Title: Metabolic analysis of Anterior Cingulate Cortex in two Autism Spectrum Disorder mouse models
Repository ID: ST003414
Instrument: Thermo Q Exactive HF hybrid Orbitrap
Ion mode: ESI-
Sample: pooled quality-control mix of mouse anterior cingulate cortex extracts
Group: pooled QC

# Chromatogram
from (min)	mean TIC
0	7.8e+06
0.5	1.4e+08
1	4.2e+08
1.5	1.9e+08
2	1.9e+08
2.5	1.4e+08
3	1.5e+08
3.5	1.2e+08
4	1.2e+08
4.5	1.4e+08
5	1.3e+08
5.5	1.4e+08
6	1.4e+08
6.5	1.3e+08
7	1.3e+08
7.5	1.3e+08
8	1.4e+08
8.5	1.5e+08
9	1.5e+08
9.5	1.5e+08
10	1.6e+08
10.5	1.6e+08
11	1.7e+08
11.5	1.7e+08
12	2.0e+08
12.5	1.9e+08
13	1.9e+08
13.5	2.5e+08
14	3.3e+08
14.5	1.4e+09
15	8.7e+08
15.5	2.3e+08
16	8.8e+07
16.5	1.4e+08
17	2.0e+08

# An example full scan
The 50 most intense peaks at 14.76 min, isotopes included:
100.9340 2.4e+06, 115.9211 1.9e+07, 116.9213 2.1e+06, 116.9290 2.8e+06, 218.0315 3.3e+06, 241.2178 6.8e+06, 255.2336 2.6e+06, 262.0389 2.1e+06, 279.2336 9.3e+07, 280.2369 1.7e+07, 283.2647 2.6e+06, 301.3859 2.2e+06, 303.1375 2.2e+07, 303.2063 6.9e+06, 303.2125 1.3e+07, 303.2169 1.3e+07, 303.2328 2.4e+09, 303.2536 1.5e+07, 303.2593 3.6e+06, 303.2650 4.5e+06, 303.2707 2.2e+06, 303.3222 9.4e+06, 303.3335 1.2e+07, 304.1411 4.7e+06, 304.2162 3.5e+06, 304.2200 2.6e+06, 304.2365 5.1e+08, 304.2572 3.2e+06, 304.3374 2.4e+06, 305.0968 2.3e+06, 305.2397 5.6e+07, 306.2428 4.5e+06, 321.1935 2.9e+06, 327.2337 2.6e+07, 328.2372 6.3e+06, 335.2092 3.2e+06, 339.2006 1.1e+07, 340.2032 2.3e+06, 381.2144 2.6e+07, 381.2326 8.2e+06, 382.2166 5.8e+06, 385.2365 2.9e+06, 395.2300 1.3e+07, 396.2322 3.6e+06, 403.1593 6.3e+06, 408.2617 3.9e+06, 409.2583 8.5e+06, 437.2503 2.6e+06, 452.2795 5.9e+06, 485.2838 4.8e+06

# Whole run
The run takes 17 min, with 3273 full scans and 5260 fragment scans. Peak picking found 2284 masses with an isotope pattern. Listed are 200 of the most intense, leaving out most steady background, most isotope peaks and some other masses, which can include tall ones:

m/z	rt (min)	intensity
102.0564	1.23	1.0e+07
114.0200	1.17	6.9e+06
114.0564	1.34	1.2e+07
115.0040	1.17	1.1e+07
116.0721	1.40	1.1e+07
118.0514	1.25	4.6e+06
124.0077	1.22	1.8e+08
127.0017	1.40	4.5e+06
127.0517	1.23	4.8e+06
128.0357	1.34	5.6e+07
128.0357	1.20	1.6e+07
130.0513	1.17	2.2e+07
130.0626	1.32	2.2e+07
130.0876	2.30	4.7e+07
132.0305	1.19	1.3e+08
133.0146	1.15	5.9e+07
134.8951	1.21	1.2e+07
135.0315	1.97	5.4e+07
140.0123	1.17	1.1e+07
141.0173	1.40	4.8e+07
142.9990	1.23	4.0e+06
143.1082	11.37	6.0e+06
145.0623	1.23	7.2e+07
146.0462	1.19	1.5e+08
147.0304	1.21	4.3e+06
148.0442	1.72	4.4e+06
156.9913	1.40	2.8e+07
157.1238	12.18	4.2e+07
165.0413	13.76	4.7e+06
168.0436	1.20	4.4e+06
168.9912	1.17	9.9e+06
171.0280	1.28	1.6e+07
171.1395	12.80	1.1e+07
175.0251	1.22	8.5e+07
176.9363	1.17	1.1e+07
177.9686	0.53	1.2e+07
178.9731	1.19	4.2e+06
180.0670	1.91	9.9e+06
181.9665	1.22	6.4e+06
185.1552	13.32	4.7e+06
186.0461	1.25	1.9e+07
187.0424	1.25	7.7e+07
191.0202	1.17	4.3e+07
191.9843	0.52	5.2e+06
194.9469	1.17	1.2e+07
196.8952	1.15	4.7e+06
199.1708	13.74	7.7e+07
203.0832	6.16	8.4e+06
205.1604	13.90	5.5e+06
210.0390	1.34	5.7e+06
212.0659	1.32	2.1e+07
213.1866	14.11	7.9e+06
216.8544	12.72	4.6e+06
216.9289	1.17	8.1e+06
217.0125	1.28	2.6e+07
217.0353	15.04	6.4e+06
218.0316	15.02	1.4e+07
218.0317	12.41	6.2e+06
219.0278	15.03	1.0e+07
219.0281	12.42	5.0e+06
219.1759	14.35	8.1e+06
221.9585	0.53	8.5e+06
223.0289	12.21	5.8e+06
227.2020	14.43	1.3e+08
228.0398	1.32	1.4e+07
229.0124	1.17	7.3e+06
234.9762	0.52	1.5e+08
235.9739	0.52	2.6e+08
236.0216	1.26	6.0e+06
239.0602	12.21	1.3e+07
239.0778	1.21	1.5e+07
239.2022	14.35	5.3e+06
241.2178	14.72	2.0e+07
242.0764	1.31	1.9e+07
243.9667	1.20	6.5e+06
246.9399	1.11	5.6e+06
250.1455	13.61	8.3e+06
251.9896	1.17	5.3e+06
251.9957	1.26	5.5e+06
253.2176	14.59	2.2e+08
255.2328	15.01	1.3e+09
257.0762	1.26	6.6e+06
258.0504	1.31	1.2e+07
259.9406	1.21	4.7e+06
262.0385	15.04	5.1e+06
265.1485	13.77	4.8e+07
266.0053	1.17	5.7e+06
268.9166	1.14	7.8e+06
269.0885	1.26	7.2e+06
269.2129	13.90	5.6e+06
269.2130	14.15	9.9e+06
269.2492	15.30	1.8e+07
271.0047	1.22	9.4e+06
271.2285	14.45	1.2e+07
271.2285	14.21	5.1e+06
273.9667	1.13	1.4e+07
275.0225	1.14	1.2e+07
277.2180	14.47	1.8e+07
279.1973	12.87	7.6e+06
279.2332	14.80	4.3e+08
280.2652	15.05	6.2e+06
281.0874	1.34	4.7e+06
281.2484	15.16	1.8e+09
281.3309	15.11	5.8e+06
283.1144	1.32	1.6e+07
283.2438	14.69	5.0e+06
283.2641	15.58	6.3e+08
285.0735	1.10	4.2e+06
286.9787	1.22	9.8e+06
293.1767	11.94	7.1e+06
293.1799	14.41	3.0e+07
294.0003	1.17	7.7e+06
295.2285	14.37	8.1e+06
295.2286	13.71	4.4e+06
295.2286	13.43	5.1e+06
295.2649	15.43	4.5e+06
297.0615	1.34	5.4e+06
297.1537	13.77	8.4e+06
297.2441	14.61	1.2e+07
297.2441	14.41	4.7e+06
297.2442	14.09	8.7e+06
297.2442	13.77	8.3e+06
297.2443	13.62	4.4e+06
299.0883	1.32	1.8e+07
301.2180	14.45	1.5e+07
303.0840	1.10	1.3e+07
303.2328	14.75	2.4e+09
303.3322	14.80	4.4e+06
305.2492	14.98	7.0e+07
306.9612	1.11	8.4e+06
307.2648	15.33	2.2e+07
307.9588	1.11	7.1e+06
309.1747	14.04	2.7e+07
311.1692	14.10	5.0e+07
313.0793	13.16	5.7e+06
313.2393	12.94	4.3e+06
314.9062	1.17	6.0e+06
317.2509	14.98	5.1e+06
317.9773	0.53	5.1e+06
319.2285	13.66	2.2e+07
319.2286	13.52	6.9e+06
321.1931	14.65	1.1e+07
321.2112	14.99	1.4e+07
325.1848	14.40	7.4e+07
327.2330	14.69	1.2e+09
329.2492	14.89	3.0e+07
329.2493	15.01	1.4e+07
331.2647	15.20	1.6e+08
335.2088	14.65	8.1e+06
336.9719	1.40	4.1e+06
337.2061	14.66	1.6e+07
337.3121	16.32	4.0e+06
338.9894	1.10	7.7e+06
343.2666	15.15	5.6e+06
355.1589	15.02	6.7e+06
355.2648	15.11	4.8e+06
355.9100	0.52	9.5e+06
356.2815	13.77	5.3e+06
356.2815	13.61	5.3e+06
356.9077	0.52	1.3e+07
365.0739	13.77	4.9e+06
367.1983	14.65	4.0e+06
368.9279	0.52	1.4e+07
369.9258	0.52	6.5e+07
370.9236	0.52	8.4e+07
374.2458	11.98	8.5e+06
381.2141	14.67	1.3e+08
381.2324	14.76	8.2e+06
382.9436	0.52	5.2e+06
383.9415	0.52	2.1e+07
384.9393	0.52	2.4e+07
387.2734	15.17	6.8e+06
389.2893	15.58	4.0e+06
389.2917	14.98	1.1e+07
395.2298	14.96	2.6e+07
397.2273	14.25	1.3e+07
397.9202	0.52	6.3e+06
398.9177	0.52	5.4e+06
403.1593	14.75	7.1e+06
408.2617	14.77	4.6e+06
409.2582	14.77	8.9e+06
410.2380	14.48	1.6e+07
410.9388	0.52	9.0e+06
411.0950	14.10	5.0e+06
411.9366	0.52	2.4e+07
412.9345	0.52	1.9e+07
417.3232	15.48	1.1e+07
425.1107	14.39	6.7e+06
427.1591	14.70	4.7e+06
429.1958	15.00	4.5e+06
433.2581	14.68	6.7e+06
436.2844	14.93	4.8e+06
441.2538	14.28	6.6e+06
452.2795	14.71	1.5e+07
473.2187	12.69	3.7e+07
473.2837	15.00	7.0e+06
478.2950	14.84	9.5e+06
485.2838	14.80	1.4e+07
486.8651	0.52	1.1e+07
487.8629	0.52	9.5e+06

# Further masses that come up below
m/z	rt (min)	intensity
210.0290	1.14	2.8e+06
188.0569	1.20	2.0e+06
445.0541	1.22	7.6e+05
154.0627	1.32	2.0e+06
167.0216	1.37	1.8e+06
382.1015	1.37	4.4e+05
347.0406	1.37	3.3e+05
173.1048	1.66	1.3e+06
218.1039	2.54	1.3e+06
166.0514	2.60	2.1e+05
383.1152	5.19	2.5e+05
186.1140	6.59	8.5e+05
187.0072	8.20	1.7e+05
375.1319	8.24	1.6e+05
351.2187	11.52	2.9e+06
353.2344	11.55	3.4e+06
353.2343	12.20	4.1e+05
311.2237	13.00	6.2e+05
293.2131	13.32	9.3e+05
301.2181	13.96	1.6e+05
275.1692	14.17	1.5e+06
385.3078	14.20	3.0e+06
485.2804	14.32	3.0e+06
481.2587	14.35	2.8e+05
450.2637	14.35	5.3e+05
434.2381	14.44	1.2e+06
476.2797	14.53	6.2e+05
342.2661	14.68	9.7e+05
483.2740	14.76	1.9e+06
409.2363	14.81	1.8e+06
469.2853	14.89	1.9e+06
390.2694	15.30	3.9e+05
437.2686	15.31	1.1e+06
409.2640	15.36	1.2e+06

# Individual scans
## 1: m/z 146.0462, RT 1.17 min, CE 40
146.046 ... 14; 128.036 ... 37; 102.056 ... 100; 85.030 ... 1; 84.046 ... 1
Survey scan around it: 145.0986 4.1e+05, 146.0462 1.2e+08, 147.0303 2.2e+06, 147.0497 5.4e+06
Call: [M-H]- of C5H9NO4: glutamic acid, NC(CCC(=O)O)C(=O)O. Confidence 0.96.
Ranked candidates for C5H9NO4 [M-H]-:
- 96% glutamic acid, NC(CCC(=O)O)C(=O)O
- 4% not listed
Assigned peaks:
- m/z 102.056 C4H8NO2- loss of CO2
- m/z 128.036 C5H6NO3- loss of H2O
- m/z 146.046 precursor

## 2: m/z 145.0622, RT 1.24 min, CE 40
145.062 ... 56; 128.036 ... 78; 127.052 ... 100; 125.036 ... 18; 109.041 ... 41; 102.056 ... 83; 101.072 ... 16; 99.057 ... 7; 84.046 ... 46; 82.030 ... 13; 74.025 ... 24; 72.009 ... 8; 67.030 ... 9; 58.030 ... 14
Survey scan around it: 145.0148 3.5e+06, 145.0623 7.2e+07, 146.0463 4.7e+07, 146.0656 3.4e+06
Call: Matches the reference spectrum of Glutamine. Formula C5H10N2O3, ion [M-H]-, structure C(N)(CCC(N)=O)C(=O)O.
Assigned peaks:
- m/z 58.030 C2H4NO- loss of C3H5NO2
- m/z 67.030 C3H3N2- loss of C2H6O3
- m/z 72.009 C2H2NO2- loss of C3H7NO
- m/z 74.025 C2H4NO2- glycinate
- m/z 82.030 C4H4NO- loss of CH5NO2
- m/z 84.046 C4H6NO- loss of CH3NO2
- m/z 99.057 C4H7N2O- loss of CH2O2
- m/z 101.072 C4H9N2O- loss of CO2
- m/z 102.056 C4H8NO2- loss of HNCO
- m/z 109.041 C5H5N2O- loss of 2 H2O
- m/z 127.052 C5H7N2O2- loss of H2O
- m/z 128.036 C5H6NO3- loss of NH3
- m/z 145.062 precursor

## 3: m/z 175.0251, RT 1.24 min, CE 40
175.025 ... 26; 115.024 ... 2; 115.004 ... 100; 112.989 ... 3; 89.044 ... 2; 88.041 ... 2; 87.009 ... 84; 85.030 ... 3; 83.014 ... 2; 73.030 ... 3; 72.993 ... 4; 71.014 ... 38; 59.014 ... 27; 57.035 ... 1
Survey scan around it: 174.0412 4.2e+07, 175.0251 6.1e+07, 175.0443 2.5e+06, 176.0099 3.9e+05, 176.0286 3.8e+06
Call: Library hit: Ascorbic acid; C6H8O6; [M-H]-; O=C1OC(C(O)CO)C(O)=C1O. Ambiguous: OCC(O)c1oc(O)c(O)c1O fits too.
Assigned peaks:
- m/z 57.035 C3H5O-
- m/z 59.014 C2H3O2-
- m/z 71.014 C3H3O2-
- m/z 72.993 C2HO3-
- m/z 73.030 C3H5O2-
- m/z 83.014 C4H3O2- loss of C2H4O4
- m/z 85.030 C4H5O2- loss of C2H2O4
- m/z 87.009 C3H3O3- loss of C3H4O3
- m/z 112.989 C4HO4- loss of C2H6O2
- m/z 115.004 C4H3O4- loss of C2H4O2
- m/z 175.025 precursor

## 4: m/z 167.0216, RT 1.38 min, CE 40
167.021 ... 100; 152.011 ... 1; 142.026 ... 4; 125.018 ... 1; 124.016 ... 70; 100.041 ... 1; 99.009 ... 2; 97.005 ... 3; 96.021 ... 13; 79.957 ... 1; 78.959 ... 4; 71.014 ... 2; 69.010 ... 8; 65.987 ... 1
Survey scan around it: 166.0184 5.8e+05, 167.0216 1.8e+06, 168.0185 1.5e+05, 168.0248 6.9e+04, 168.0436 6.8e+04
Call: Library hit: Uric acid; C5H4N4O3; [M-H]-; O=c1[nH]c(=O)c2[nH]c(=O)[nH]c2[nH]1. Isomers are not excluded.
Assigned peaks:
- m/z 69.010 C2HN2O- loss of C3H2N2O2
- m/z 96.021 C3H2N3O- loss of C2HNO2
- m/z 97.005 C3HN2O2- loss of C2H2N2O
- m/z 124.016 C4H2N3O2- loss of HNCO
- m/z 167.021 precursor

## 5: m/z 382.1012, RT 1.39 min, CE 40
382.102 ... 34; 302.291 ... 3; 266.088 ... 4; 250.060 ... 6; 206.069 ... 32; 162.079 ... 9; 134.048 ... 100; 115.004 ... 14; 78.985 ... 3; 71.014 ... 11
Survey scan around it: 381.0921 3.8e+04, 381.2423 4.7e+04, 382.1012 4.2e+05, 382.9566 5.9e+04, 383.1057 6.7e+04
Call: Putatively S-N6-succinyladenosine (C14H17N5O8, [M-H]-): C1(CO)OC(n2cnc3c(NC(CC(=O)O)C(=O)O)ncnc32)C(O)C1O.
Assigned peaks:
- m/z 71.014 C3H3O2-
- m/z 115.004 C4H3O4- (*C(CC(=O)O)C(=O)O)
- m/z 134.048 C5H4N5- deprotonated adenine
- m/z 162.079 C7H8N5-
- m/z 206.069 C8H8N5O2-
- m/z 250.060 C9H8N5O4- (*n1cnc2c(NC(CC(=O)O)C(=O)O)ncnc21)
- m/z 382.102 precursor

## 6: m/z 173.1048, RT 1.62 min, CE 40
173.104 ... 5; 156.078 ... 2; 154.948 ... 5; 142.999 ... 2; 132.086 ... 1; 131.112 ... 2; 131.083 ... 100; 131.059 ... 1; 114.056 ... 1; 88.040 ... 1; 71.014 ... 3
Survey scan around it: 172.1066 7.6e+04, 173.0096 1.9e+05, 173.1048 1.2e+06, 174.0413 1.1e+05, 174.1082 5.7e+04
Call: [M-H]- of C6H14N4O2: Arginine, NC(N)=NCCCC(N)C(=O)O. Confidence 0.92.
Ranked candidates for C6H14N4O2 [M-H]-:
- 92% Arginine, NC(N)=NCCCC(N)C(=O)O
- 8% not listed
Assigned peaks:
- m/z 131.083 C5H11N2O2- loss of CH2N2
- m/z 173.104 precursor

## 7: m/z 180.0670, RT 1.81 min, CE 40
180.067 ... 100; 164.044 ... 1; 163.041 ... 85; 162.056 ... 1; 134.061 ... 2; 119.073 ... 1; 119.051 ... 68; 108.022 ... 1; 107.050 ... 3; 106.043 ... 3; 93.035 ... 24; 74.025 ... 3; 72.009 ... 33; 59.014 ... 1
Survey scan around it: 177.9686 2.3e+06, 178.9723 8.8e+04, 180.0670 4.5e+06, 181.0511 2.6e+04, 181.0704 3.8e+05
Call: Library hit: Tyrosine; C9H11NO3; [M-H]-; NC(Cc1ccc(O)cc1)C(=O)O.
Assigned peaks:
- m/z 72.009 C2H2NO2-
- m/z 74.025 C2H4NO2- glycinate
- m/z 93.035 C6H5O- (*c1ccc(O)cc1)
- m/z 107.050 C7H7O- (*Cc1ccc(O)cc1)
- m/z 119.051 C8H7O- loss of CH3NO2
- m/z 134.061 C8H8NO- loss of CH2O2
- m/z 162.056 C9H8NO2- loss of H2O
- m/z 163.041 C9H7O3- loss of NH3
- m/z 180.067 precursor

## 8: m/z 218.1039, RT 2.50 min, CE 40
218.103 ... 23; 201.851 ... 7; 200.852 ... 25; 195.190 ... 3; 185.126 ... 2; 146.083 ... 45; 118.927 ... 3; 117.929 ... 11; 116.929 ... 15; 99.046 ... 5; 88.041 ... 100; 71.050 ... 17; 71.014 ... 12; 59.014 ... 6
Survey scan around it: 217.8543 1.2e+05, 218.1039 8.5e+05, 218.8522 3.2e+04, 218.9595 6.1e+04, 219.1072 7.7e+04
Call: Level 3: C9H17NO5 | [M-H]- | pantothenic acid or isomer | CC(C)(CO)C(O)C(=O)NCCC(=O)O.
Assigned peaks:
- m/z 59.014 C2H3O2-
- m/z 71.014 C3H3O2-
- m/z 71.050 C4H7O-
- m/z 88.041 C3H6NO2-
- m/z 99.046 C5H7O2-
- m/z 146.083 C6H12NO3- loss of C3H4O2
- m/z 218.103 precursor

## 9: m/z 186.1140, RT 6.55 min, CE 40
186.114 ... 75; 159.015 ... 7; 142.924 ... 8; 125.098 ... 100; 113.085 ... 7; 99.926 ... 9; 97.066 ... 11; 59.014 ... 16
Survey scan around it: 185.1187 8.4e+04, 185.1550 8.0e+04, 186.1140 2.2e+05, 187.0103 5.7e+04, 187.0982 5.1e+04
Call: Tentatively 9-amino-9-oxononanoic acid, NC(=O)CCCCCCCC(=O)O (C9H17NO3, [M-H]-). Confidence 0.58.
Ranked candidates for C9H17NO3 [M-H]-:
- 58% 9-amino-9-oxononanoic acid, NC(=O)CCCCCCCC(=O)O
- 4% 8-amino-2-methyl-8-oxooctanoic acid, CC(CCCCCC(N)=O)C(=O)O
- 38% not listed
Assigned peaks:
- m/z 59.014 C2H3O2-
- m/z 97.066 C6H9O- loss of C3H7NO2
- m/z 125.098 C8H13O- loss of CH3NO2
- m/z 186.114 precursor

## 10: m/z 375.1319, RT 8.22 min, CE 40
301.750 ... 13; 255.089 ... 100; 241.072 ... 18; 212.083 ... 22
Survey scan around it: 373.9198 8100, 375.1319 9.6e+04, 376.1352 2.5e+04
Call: [M-H]- of C17H20N4O6, probably Riboflavin, Cc1cc2nc3c(=O)[nH]c(=O)nc-3n(CC(O)C(O)C(O)CO)c2cc1C. Confidence 0.78.
Ranked candidates for C17H20N4O6 [M-H]-:
- 78% Riboflavin, Cc1cc2nc3c(=O)[nH]c(=O)nc-3n(CC(O)C(O)C(O)CO)c2cc1C
- 7% Cc1cc(CC(O)C(O)C(O)CO)c2nc3[nH]c(=O)[nH]c(=O)c3nc2c1C
- 4% Cc1cc2nc(-c3nnco3)c(=O)n(CC(O)C(O)C(O)CO)c2cc1C
- 11% not listed
Assigned peaks:
- m/z 212.083 C12H10N3O-
- m/z 241.072 C11H13O6-
- m/z 255.089 C13H11N4O2- (*Cn1c2nc(=O)[nH]c(=O)c-2nc2cc(C)c(C)cc21)

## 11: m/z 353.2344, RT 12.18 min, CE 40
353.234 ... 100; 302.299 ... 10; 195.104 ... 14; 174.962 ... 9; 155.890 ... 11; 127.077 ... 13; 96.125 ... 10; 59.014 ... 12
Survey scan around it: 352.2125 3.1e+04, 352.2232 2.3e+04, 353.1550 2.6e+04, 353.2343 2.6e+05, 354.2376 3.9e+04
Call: Probably FA 20:3;O3, C20H34O5, as [M-H]-.

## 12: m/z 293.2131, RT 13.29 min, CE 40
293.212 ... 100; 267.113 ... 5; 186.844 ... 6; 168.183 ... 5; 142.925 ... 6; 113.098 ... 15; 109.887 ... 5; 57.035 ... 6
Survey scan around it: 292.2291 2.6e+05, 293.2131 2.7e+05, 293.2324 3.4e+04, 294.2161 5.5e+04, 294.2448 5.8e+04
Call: Tentatively the lipid FA 18:3;O (C18H30O3, [M-H]-).

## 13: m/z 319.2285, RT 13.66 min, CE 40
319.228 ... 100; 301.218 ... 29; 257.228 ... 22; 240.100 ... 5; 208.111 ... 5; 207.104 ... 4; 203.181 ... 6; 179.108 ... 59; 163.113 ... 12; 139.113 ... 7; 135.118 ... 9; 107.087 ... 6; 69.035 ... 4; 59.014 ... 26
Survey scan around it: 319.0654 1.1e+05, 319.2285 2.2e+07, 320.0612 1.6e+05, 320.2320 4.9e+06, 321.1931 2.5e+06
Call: FA 20:4;O, C20H32O3, [M-H]- (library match). Only the carbons, unsaturation and extra oxygens of the chain are known.
Assigned peaks:
- m/z 59.014 C2H3O2-
- m/z 69.035 C4H5O-
- m/z 107.087 C8H11-
- m/z 135.118 C10H15-
- m/z 139.113 C9H15O-
- m/z 163.113 C11H15O-
- m/z 179.108 C11H15O2-
- m/z 203.181 C15H23-
- m/z 207.104 C12H15O3-
- m/z 257.228 C19H29- loss of CH2O3
- m/z 301.218 C20H29O2- loss of H2O
- m/z 319.228 precursor

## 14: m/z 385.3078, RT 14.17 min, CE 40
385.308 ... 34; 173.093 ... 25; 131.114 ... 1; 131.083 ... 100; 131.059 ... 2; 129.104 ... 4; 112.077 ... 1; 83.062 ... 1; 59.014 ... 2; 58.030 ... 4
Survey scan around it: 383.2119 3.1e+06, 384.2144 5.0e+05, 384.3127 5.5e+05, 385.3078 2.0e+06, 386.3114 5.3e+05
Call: Likely 3-hydroxyhexadecanoyl ornithine, CCCCCCCCCCCCCC(O)CC(=O)NC(CCCN)C(=O)O or a close isomer (C21H42N2O4, [M-H]-). Confidence 0.83.
Ranked candidates for C21H42N2O4 [M-H]-:
- 50% 3-hydroxyhexadecanoyl ornithine, CCCCCCCCCCCCCC(O)CC(=O)NC(CCCN)C(=O)O
- 50% not listed
Assigned peaks:
- m/z 58.030 C2H4NO-
- m/z 129.104 C6H13N2O-
- m/z 131.083 C5H11N2O2-
- m/z 173.093 C7H13N2O3-
- m/z 385.308 precursor

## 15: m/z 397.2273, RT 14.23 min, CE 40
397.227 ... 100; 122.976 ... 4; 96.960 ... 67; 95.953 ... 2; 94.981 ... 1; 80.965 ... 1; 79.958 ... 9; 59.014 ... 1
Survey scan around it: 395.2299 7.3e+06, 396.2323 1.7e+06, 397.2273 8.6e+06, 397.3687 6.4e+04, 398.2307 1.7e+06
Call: Tentatively 2-[2-(2-dodecoxyethoxy)ethoxy]ethyl hydrogen sulfate, CCCCCCCCCCCCOCCOCCOCCOS(=O)(=O)O or a related isomer (C18H38O7S, [M-H]-). Confidence 0.59. Class: Organic sulfuric acids and derivatives.
Assigned peaks:
- m/z 96.960 HO4S-
- m/z 122.976 C2H3O4S-
- m/z 397.227 precursor

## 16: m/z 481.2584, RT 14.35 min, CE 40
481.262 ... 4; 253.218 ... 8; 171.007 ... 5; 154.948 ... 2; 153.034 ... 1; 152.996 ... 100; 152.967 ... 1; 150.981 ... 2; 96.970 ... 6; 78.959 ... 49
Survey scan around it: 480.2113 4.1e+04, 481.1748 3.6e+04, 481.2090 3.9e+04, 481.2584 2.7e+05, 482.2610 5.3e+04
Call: Probably LPG 16:1, C22H43O9P, as [M-H]-. Confidence 0.89.
Assigned peaks:
- m/z 78.959 O3P-
- m/z 96.970 H2O4P-
- m/z 152.996 C3H6O5P-
- m/z 171.007 C3H8O6P-
- m/z 253.218 C16H29O2-
- m/z 481.262 precursor

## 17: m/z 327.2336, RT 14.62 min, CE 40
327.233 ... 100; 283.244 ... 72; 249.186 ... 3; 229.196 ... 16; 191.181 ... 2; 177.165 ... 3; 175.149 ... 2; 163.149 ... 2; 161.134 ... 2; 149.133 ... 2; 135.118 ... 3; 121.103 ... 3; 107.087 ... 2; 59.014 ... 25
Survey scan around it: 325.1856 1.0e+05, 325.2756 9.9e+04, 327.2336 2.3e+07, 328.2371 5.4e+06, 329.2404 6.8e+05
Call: FA 22:6, C22H32O2, [M-H]- (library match). Double-bond position and branching are not determined.
Assigned peaks:
- m/z 59.014 C2H3O2-
- m/z 107.087 C8H11-
- m/z 121.103 C9H13-
- m/z 135.118 C10H15-
- m/z 149.133 C11H17-
- m/z 161.134 C12H17-
- m/z 163.149 C12H19-
- m/z 175.149 C13H19-
- m/z 177.165 C13H21-
- m/z 191.181 C14H23-
- m/z 229.196 C17H25- loss of C5H6O2
- m/z 249.186 C16H25O2- loss of C6H6
- m/z 283.244 C21H31- loss of CO2
- m/z 327.233 precursor

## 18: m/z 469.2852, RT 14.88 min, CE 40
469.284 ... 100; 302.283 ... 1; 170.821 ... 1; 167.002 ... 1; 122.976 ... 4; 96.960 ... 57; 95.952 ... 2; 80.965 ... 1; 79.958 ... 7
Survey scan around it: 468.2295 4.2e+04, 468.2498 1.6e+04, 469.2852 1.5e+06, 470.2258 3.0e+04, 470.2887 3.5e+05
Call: Tentatively CCCCCCCCCCCCCCOCCOCCOCCOCCOS(=O)(=O)O or a related isomer (C22H46O8S, [M-H]-). Confidence 0.51. Class: Organic sulfuric acids and derivatives.
Assigned peaks:
- m/z 96.960 HO4S-
- m/z 122.976 C2H3O4S-
- m/z 469.284 precursor

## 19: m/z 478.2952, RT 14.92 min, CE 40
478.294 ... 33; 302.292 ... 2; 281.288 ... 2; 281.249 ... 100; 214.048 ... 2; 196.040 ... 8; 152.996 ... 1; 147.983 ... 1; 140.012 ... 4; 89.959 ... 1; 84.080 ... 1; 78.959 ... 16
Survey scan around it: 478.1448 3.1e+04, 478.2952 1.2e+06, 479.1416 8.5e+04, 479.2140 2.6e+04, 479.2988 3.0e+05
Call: [M-H]- of LPE 18:1, C23H46NO7P (rule-based lipid annotation).
Assigned peaks:
- m/z 78.959 O3P-
- m/z 281.249 C18H33O2-
- m/z 478.294 precursor

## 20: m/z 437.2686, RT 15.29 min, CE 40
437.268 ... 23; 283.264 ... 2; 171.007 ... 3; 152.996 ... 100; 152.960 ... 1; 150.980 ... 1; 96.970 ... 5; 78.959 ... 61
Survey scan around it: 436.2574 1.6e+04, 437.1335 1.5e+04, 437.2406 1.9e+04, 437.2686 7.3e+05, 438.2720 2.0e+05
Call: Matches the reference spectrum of LPA 18:0: C21H43O7P, ion [M-H]-.
Assigned peaks:
- m/z 78.959 O3P-
- m/z 96.970 H2O4P-
- m/z 150.980 C3H4O5P-
- m/z 152.996 C3H6O5P-
- m/z 171.007 C3H8O6P-
- m/z 283.264 C18H35O2-
- m/z 437.268 precursor

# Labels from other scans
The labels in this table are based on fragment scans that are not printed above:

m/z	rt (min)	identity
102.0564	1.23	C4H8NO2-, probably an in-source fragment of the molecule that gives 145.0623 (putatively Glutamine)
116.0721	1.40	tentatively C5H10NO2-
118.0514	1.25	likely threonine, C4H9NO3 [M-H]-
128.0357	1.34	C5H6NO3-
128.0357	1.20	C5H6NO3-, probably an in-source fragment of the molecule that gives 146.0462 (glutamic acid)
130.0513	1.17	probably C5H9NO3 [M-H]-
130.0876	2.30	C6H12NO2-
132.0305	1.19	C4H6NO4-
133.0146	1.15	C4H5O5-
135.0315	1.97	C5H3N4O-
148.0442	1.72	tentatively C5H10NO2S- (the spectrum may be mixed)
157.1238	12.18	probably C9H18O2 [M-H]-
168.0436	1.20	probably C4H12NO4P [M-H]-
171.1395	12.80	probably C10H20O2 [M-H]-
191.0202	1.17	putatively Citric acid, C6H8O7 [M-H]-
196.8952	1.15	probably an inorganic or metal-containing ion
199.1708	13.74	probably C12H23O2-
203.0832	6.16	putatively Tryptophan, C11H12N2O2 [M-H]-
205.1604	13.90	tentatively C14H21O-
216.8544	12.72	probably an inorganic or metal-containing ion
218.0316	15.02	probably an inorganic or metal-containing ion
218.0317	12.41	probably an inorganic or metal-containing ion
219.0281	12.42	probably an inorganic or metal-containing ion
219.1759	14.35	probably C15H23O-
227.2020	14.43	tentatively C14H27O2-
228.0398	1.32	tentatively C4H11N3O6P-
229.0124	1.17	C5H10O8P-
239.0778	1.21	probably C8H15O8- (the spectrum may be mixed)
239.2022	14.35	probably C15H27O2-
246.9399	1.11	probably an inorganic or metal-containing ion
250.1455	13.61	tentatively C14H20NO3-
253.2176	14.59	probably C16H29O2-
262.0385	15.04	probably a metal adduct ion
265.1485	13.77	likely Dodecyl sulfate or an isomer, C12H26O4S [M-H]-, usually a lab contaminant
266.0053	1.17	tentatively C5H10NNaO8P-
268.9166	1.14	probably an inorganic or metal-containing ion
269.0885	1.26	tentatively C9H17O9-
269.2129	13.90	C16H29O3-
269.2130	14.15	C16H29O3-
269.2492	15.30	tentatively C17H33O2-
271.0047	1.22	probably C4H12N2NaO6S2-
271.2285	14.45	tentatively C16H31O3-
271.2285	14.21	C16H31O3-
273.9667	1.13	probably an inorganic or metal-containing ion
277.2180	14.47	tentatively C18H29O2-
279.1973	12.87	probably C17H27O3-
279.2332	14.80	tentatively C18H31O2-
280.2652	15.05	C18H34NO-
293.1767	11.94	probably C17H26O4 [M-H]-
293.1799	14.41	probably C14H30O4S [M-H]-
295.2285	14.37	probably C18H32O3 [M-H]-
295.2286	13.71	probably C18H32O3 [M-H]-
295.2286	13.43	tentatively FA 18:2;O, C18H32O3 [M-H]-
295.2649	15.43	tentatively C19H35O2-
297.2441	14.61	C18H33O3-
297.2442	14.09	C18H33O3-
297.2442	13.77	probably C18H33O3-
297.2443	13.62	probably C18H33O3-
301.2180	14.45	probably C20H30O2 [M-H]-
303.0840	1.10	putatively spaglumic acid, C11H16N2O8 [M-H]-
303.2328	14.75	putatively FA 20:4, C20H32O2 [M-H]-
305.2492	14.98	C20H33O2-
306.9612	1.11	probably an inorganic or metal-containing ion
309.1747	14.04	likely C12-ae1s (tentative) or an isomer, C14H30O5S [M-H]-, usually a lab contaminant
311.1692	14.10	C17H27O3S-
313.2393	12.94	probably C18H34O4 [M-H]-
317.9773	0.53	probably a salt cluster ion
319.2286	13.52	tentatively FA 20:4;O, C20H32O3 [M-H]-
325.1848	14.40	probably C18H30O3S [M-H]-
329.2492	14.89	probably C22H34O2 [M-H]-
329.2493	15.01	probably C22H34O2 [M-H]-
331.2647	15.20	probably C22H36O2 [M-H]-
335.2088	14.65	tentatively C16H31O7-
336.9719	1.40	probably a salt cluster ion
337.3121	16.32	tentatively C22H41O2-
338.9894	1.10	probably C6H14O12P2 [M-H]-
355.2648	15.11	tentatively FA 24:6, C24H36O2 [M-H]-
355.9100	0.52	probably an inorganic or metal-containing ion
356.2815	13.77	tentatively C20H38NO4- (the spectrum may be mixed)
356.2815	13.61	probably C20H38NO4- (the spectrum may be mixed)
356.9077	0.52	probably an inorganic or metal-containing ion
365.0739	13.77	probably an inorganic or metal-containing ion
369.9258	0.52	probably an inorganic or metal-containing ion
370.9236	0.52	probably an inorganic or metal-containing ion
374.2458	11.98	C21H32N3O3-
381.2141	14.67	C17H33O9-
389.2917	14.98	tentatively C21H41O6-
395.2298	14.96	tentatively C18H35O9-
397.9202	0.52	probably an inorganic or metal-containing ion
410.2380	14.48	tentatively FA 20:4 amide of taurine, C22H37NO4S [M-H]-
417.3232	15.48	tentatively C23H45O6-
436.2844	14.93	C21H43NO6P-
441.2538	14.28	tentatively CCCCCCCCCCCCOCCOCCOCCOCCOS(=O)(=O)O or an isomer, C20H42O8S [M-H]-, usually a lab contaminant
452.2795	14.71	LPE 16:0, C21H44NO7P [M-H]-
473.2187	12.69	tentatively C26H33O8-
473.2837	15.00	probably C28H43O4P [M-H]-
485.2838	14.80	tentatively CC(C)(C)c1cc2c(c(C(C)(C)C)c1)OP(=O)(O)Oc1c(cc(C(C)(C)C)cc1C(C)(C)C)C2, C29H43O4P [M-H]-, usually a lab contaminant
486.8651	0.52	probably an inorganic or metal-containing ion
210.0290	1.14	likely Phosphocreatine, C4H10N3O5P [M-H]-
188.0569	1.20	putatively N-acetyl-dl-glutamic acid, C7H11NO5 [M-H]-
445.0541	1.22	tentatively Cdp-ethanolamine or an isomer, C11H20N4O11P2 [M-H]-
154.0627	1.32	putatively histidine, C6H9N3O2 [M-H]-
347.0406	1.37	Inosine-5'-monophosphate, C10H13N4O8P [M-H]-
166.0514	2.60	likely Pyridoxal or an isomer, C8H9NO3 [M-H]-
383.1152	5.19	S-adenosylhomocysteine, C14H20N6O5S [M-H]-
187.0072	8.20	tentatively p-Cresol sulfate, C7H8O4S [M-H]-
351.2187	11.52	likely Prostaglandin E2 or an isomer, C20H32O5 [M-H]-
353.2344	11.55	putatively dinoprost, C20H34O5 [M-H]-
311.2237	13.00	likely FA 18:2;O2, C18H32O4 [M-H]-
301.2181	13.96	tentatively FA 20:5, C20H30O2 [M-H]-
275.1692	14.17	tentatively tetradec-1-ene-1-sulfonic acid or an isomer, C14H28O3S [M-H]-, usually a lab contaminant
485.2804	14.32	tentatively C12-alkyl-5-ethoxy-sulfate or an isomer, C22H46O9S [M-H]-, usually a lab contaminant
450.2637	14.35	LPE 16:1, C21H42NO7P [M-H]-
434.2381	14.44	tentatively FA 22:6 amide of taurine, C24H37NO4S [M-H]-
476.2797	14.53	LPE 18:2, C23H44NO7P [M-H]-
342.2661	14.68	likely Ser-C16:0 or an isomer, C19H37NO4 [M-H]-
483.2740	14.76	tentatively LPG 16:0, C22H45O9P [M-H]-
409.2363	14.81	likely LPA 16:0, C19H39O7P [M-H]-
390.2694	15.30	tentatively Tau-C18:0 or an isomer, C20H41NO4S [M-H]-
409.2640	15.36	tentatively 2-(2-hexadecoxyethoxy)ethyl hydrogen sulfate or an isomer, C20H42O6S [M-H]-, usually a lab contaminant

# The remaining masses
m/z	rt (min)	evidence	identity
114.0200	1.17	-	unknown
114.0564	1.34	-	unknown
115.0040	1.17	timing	probably [M-H-H2O]- of the molecule that gives 133.0146 (C4H6O5)
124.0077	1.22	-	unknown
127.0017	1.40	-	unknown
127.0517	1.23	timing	probably [M-H-H2O]- of the molecule that gives 145.0623 (putatively Glutamine)
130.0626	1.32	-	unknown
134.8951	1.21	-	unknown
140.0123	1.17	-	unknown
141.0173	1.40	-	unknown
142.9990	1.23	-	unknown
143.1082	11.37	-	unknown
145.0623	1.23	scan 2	putatively Glutamine, C5H10N2O3 [M-H]-
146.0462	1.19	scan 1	glutamic acid, C5H9NO4 [M-H]-
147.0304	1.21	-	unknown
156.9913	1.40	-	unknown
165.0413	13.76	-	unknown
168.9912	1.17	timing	probably [M+Cl]- of the molecule that gives 133.0146 (C4H6O5)
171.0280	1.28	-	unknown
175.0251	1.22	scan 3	putatively Ascorbic acid or an isomer, C6H8O6 [M-H]-
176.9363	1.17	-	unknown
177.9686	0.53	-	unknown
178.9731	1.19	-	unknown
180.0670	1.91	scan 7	putatively Tyrosine, C9H11NO3 [M-H]-
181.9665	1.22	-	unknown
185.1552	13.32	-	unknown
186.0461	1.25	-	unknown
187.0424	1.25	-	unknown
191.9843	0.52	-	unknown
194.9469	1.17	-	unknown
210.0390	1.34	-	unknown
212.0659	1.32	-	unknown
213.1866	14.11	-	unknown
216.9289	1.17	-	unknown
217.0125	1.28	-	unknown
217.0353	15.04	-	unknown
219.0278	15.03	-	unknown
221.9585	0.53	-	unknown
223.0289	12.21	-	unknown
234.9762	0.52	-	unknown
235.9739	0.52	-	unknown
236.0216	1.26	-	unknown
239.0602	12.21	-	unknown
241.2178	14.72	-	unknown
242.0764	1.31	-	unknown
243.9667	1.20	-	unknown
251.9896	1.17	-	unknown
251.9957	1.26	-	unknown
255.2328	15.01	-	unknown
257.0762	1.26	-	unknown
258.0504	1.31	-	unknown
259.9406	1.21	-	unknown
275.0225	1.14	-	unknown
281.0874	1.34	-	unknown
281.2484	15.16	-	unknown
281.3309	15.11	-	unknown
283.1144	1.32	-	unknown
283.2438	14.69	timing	probably an in-source fragment of the molecule that gives 327.2330 (putatively FA 22:6)
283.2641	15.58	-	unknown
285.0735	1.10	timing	probably [M-H-H2O]- of the molecule that gives 303.0840 (putatively spaglumic acid)
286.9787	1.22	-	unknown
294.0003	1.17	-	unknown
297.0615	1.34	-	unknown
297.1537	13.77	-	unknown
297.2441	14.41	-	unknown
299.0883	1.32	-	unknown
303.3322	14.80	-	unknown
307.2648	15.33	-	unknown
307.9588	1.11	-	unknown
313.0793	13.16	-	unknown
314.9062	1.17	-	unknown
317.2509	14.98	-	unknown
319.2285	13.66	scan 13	putatively FA 20:4;O, C20H32O3 [M-H]-
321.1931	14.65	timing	probably [M-H]- of the molecule that gives 381.2141 (C15H30O7)
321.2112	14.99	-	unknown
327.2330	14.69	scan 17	putatively FA 22:6, C22H32O2 [M-H]-
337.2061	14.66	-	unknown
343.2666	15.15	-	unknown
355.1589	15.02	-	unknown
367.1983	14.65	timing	probably [M+HCOO]- of the molecule that gives 381.2141 (C15H30O7)
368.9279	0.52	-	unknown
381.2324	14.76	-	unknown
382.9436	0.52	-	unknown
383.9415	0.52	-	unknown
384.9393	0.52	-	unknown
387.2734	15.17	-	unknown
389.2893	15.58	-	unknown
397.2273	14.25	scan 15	tentatively 2-[2-(2-dodecoxyethoxy)ethoxy]ethyl hydrogen sulfate or an isomer, C18H38O7S [M-H]-, usually a lab contaminant
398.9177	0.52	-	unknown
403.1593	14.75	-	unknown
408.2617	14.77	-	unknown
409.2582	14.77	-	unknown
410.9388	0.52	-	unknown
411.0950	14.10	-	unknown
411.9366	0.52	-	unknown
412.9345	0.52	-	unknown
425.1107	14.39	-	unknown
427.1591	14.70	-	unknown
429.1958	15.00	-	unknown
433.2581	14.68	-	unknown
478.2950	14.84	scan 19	LPE 18:1, C23H46NO7P [M-H]-
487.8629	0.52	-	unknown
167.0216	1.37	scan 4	putatively Uric acid, C5H4N4O3 [M-H]-
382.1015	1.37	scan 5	putatively S-N6-succinyladenosine, C14H17N5O8 [M-H]-
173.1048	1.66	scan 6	Arginine, C6H14N4O2 [M-H]-
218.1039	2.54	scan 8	tentatively pantothenic acid or an isomer, C9H17NO5 [M-H]-
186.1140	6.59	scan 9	tentatively 9-amino-9-oxononanoic acid, C9H17NO3 [M-H]-
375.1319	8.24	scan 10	likely Riboflavin, C17H20N4O6 [M-H]-
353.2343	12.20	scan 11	likely FA 20:3;O3, C20H34O5 [M-H]-
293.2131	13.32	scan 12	tentatively FA 18:3;O, C18H30O3 [M-H]-
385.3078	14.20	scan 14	likely 3-hydroxyhexadecanoyl ornithine or an isomer, C21H42N2O4 [M-H]-
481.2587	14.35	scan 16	likely LPG 16:1, C22H43O9P [M-H]-
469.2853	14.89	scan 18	tentatively CCCCCCCCCCCCCCOCCOCCOCCOCCOS(=O)(=O)O or an isomer, C22H46O8S [M-H]-, usually a lab contaminant
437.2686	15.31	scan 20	putatively LPA 18:0, C21H43O7P [M-H]-

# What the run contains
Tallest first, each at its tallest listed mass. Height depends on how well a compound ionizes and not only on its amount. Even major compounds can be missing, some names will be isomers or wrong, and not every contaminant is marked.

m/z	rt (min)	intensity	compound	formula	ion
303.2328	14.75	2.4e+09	putatively FA 20:4	C20H32O2	[M-H]-
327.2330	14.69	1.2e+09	putatively FA 22:6	C22H32O2	[M-H]-
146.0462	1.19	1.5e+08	glutamic acid	C5H9NO4	[M-H]-
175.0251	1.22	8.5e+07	putatively Ascorbic acid or an isomer	C6H8O6	[M-H]-
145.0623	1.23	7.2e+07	putatively Glutamine	C5H10N2O3	[M-H]-
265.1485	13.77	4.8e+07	likely Dodecyl sulfate or an isomer, usually a lab contaminant	C12H26O4S	[M-H]-
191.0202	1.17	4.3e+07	putatively Citric acid	C6H8O7	[M-H]-
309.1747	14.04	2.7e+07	likely C12-ae1s (tentative) or an isomer, usually a lab contaminant	C14H30O5S	[M-H]-
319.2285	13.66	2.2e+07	putatively FA 20:4;O	C20H32O3	[M-H]-
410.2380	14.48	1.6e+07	tentatively FA 20:4 amide of taurine	C22H37NO4S	[M-H]-
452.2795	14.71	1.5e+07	LPE 16:0	C21H44NO7P	[M-H]-
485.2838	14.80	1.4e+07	tentatively CC(C)(C)c1cc2c(c(C(C)(C)C)c1)OP(=O)(O)Oc1c(cc(C(C)(C)C)cc1C(C)(C)C)C2, usually a lab contaminant	C29H43O4P	[M-H]-
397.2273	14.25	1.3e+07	tentatively 2-[2-(2-dodecoxyethoxy)ethoxy]ethyl hydrogen sulfate or an isomer, usually a lab contaminant	C18H38O7S	[M-H]-
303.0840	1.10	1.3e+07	putatively spaglumic acid	C11H16N2O8	[M-H]-
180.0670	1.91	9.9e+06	putatively Tyrosine	C9H11NO3	[M-H]-
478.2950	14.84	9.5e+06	LPE 18:1	C23H46NO7P	[M-H]-
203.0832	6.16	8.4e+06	putatively Tryptophan	C11H12N2O2	[M-H]-
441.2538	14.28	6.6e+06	tentatively CCCCCCCCCCCCOCCOCCOCCOCCOS(=O)(=O)O or an isomer, usually a lab contaminant	C20H42O8S	[M-H]-
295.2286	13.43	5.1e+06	tentatively FA 18:2;O	C18H32O3	[M-H]-
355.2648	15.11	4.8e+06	tentatively FA 24:6	C24H36O2	[M-H]-
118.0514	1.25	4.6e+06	likely threonine	C4H9NO3	[M-H]-
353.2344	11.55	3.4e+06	putatively dinoprost	C20H34O5	[M-H]-
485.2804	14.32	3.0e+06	tentatively C12-alkyl-5-ethoxy-sulfate or an isomer, usually a lab contaminant	C22H46O9S	[M-H]-
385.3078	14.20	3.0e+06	likely 3-hydroxyhexadecanoyl ornithine or an isomer	C21H42N2O4	[M-H]-
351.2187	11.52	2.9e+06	likely Prostaglandin E2 or an isomer	C20H32O5	[M-H]-
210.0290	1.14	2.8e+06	likely Phosphocreatine	C4H10N3O5P	[M-H]-
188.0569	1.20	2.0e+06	putatively N-acetyl-dl-glutamic acid	C7H11NO5	[M-H]-
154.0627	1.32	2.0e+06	putatively histidine	C6H9N3O2	[M-H]-
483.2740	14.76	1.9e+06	tentatively LPG 16:0	C22H45O9P	[M-H]-
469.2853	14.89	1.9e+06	tentatively CCCCCCCCCCCCCCOCCOCCOCCOCCOS(=O)(=O)O or an isomer, usually a lab contaminant	C22H46O8S	[M-H]-
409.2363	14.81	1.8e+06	likely LPA 16:0	C19H39O7P	[M-H]-
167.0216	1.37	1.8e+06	putatively Uric acid	C5H4N4O3	[M-H]-
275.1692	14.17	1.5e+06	tentatively tetradec-1-ene-1-sulfonic acid or an isomer, usually a lab contaminant	C14H28O3S	[M-H]-
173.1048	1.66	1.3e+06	Arginine	C6H14N4O2	[M-H]-
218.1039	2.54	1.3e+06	tentatively pantothenic acid or an isomer	C9H17NO5	[M-H]-
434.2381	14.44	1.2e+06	tentatively FA 22:6 amide of taurine	C24H37NO4S	[M-H]-
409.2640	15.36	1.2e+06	tentatively 2-(2-hexadecoxyethoxy)ethyl hydrogen sulfate or an isomer, usually a lab contaminant	C20H42O6S	[M-H]-
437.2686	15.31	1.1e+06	putatively LPA 18:0	C21H43O7P	[M-H]-
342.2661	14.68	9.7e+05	likely Ser-C16:0 or an isomer	C19H37NO4	[M-H]-
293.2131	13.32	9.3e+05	tentatively FA 18:3;O	C18H30O3	[M-H]-
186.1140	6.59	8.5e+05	tentatively 9-amino-9-oxononanoic acid	C9H17NO3	[M-H]-
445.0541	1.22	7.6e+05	tentatively Cdp-ethanolamine or an isomer	C11H20N4O11P2	[M-H]-
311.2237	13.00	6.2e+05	likely FA 18:2;O2	C18H32O4	[M-H]-
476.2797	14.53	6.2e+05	LPE 18:2	C23H44NO7P	[M-H]-
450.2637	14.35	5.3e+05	LPE 16:1	C21H42NO7P	[M-H]-
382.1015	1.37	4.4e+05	putatively S-N6-succinyladenosine	C14H17N5O8	[M-H]-
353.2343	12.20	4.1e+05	likely FA 20:3;O3	C20H34O5	[M-H]-
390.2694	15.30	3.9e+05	tentatively Tau-C18:0 or an isomer	C20H41NO4S	[M-H]-
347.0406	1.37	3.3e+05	Inosine-5'-monophosphate	C10H13N4O8P	[M-H]-
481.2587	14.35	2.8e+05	likely LPG 16:1	C22H43O9P	[M-H]-
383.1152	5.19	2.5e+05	S-adenosylhomocysteine	C14H20N6O5S	[M-H]-
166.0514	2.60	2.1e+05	likely Pyridoxal or an isomer	C8H9NO3	[M-H]-
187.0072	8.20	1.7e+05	tentatively p-Cresol sulfate	C7H8O4S	[M-H]-
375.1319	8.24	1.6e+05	likely Riboflavin	C17H20N4O6	[M-H]-
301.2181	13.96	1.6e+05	tentatively FA 20:5	C20H30O2	[M-H]-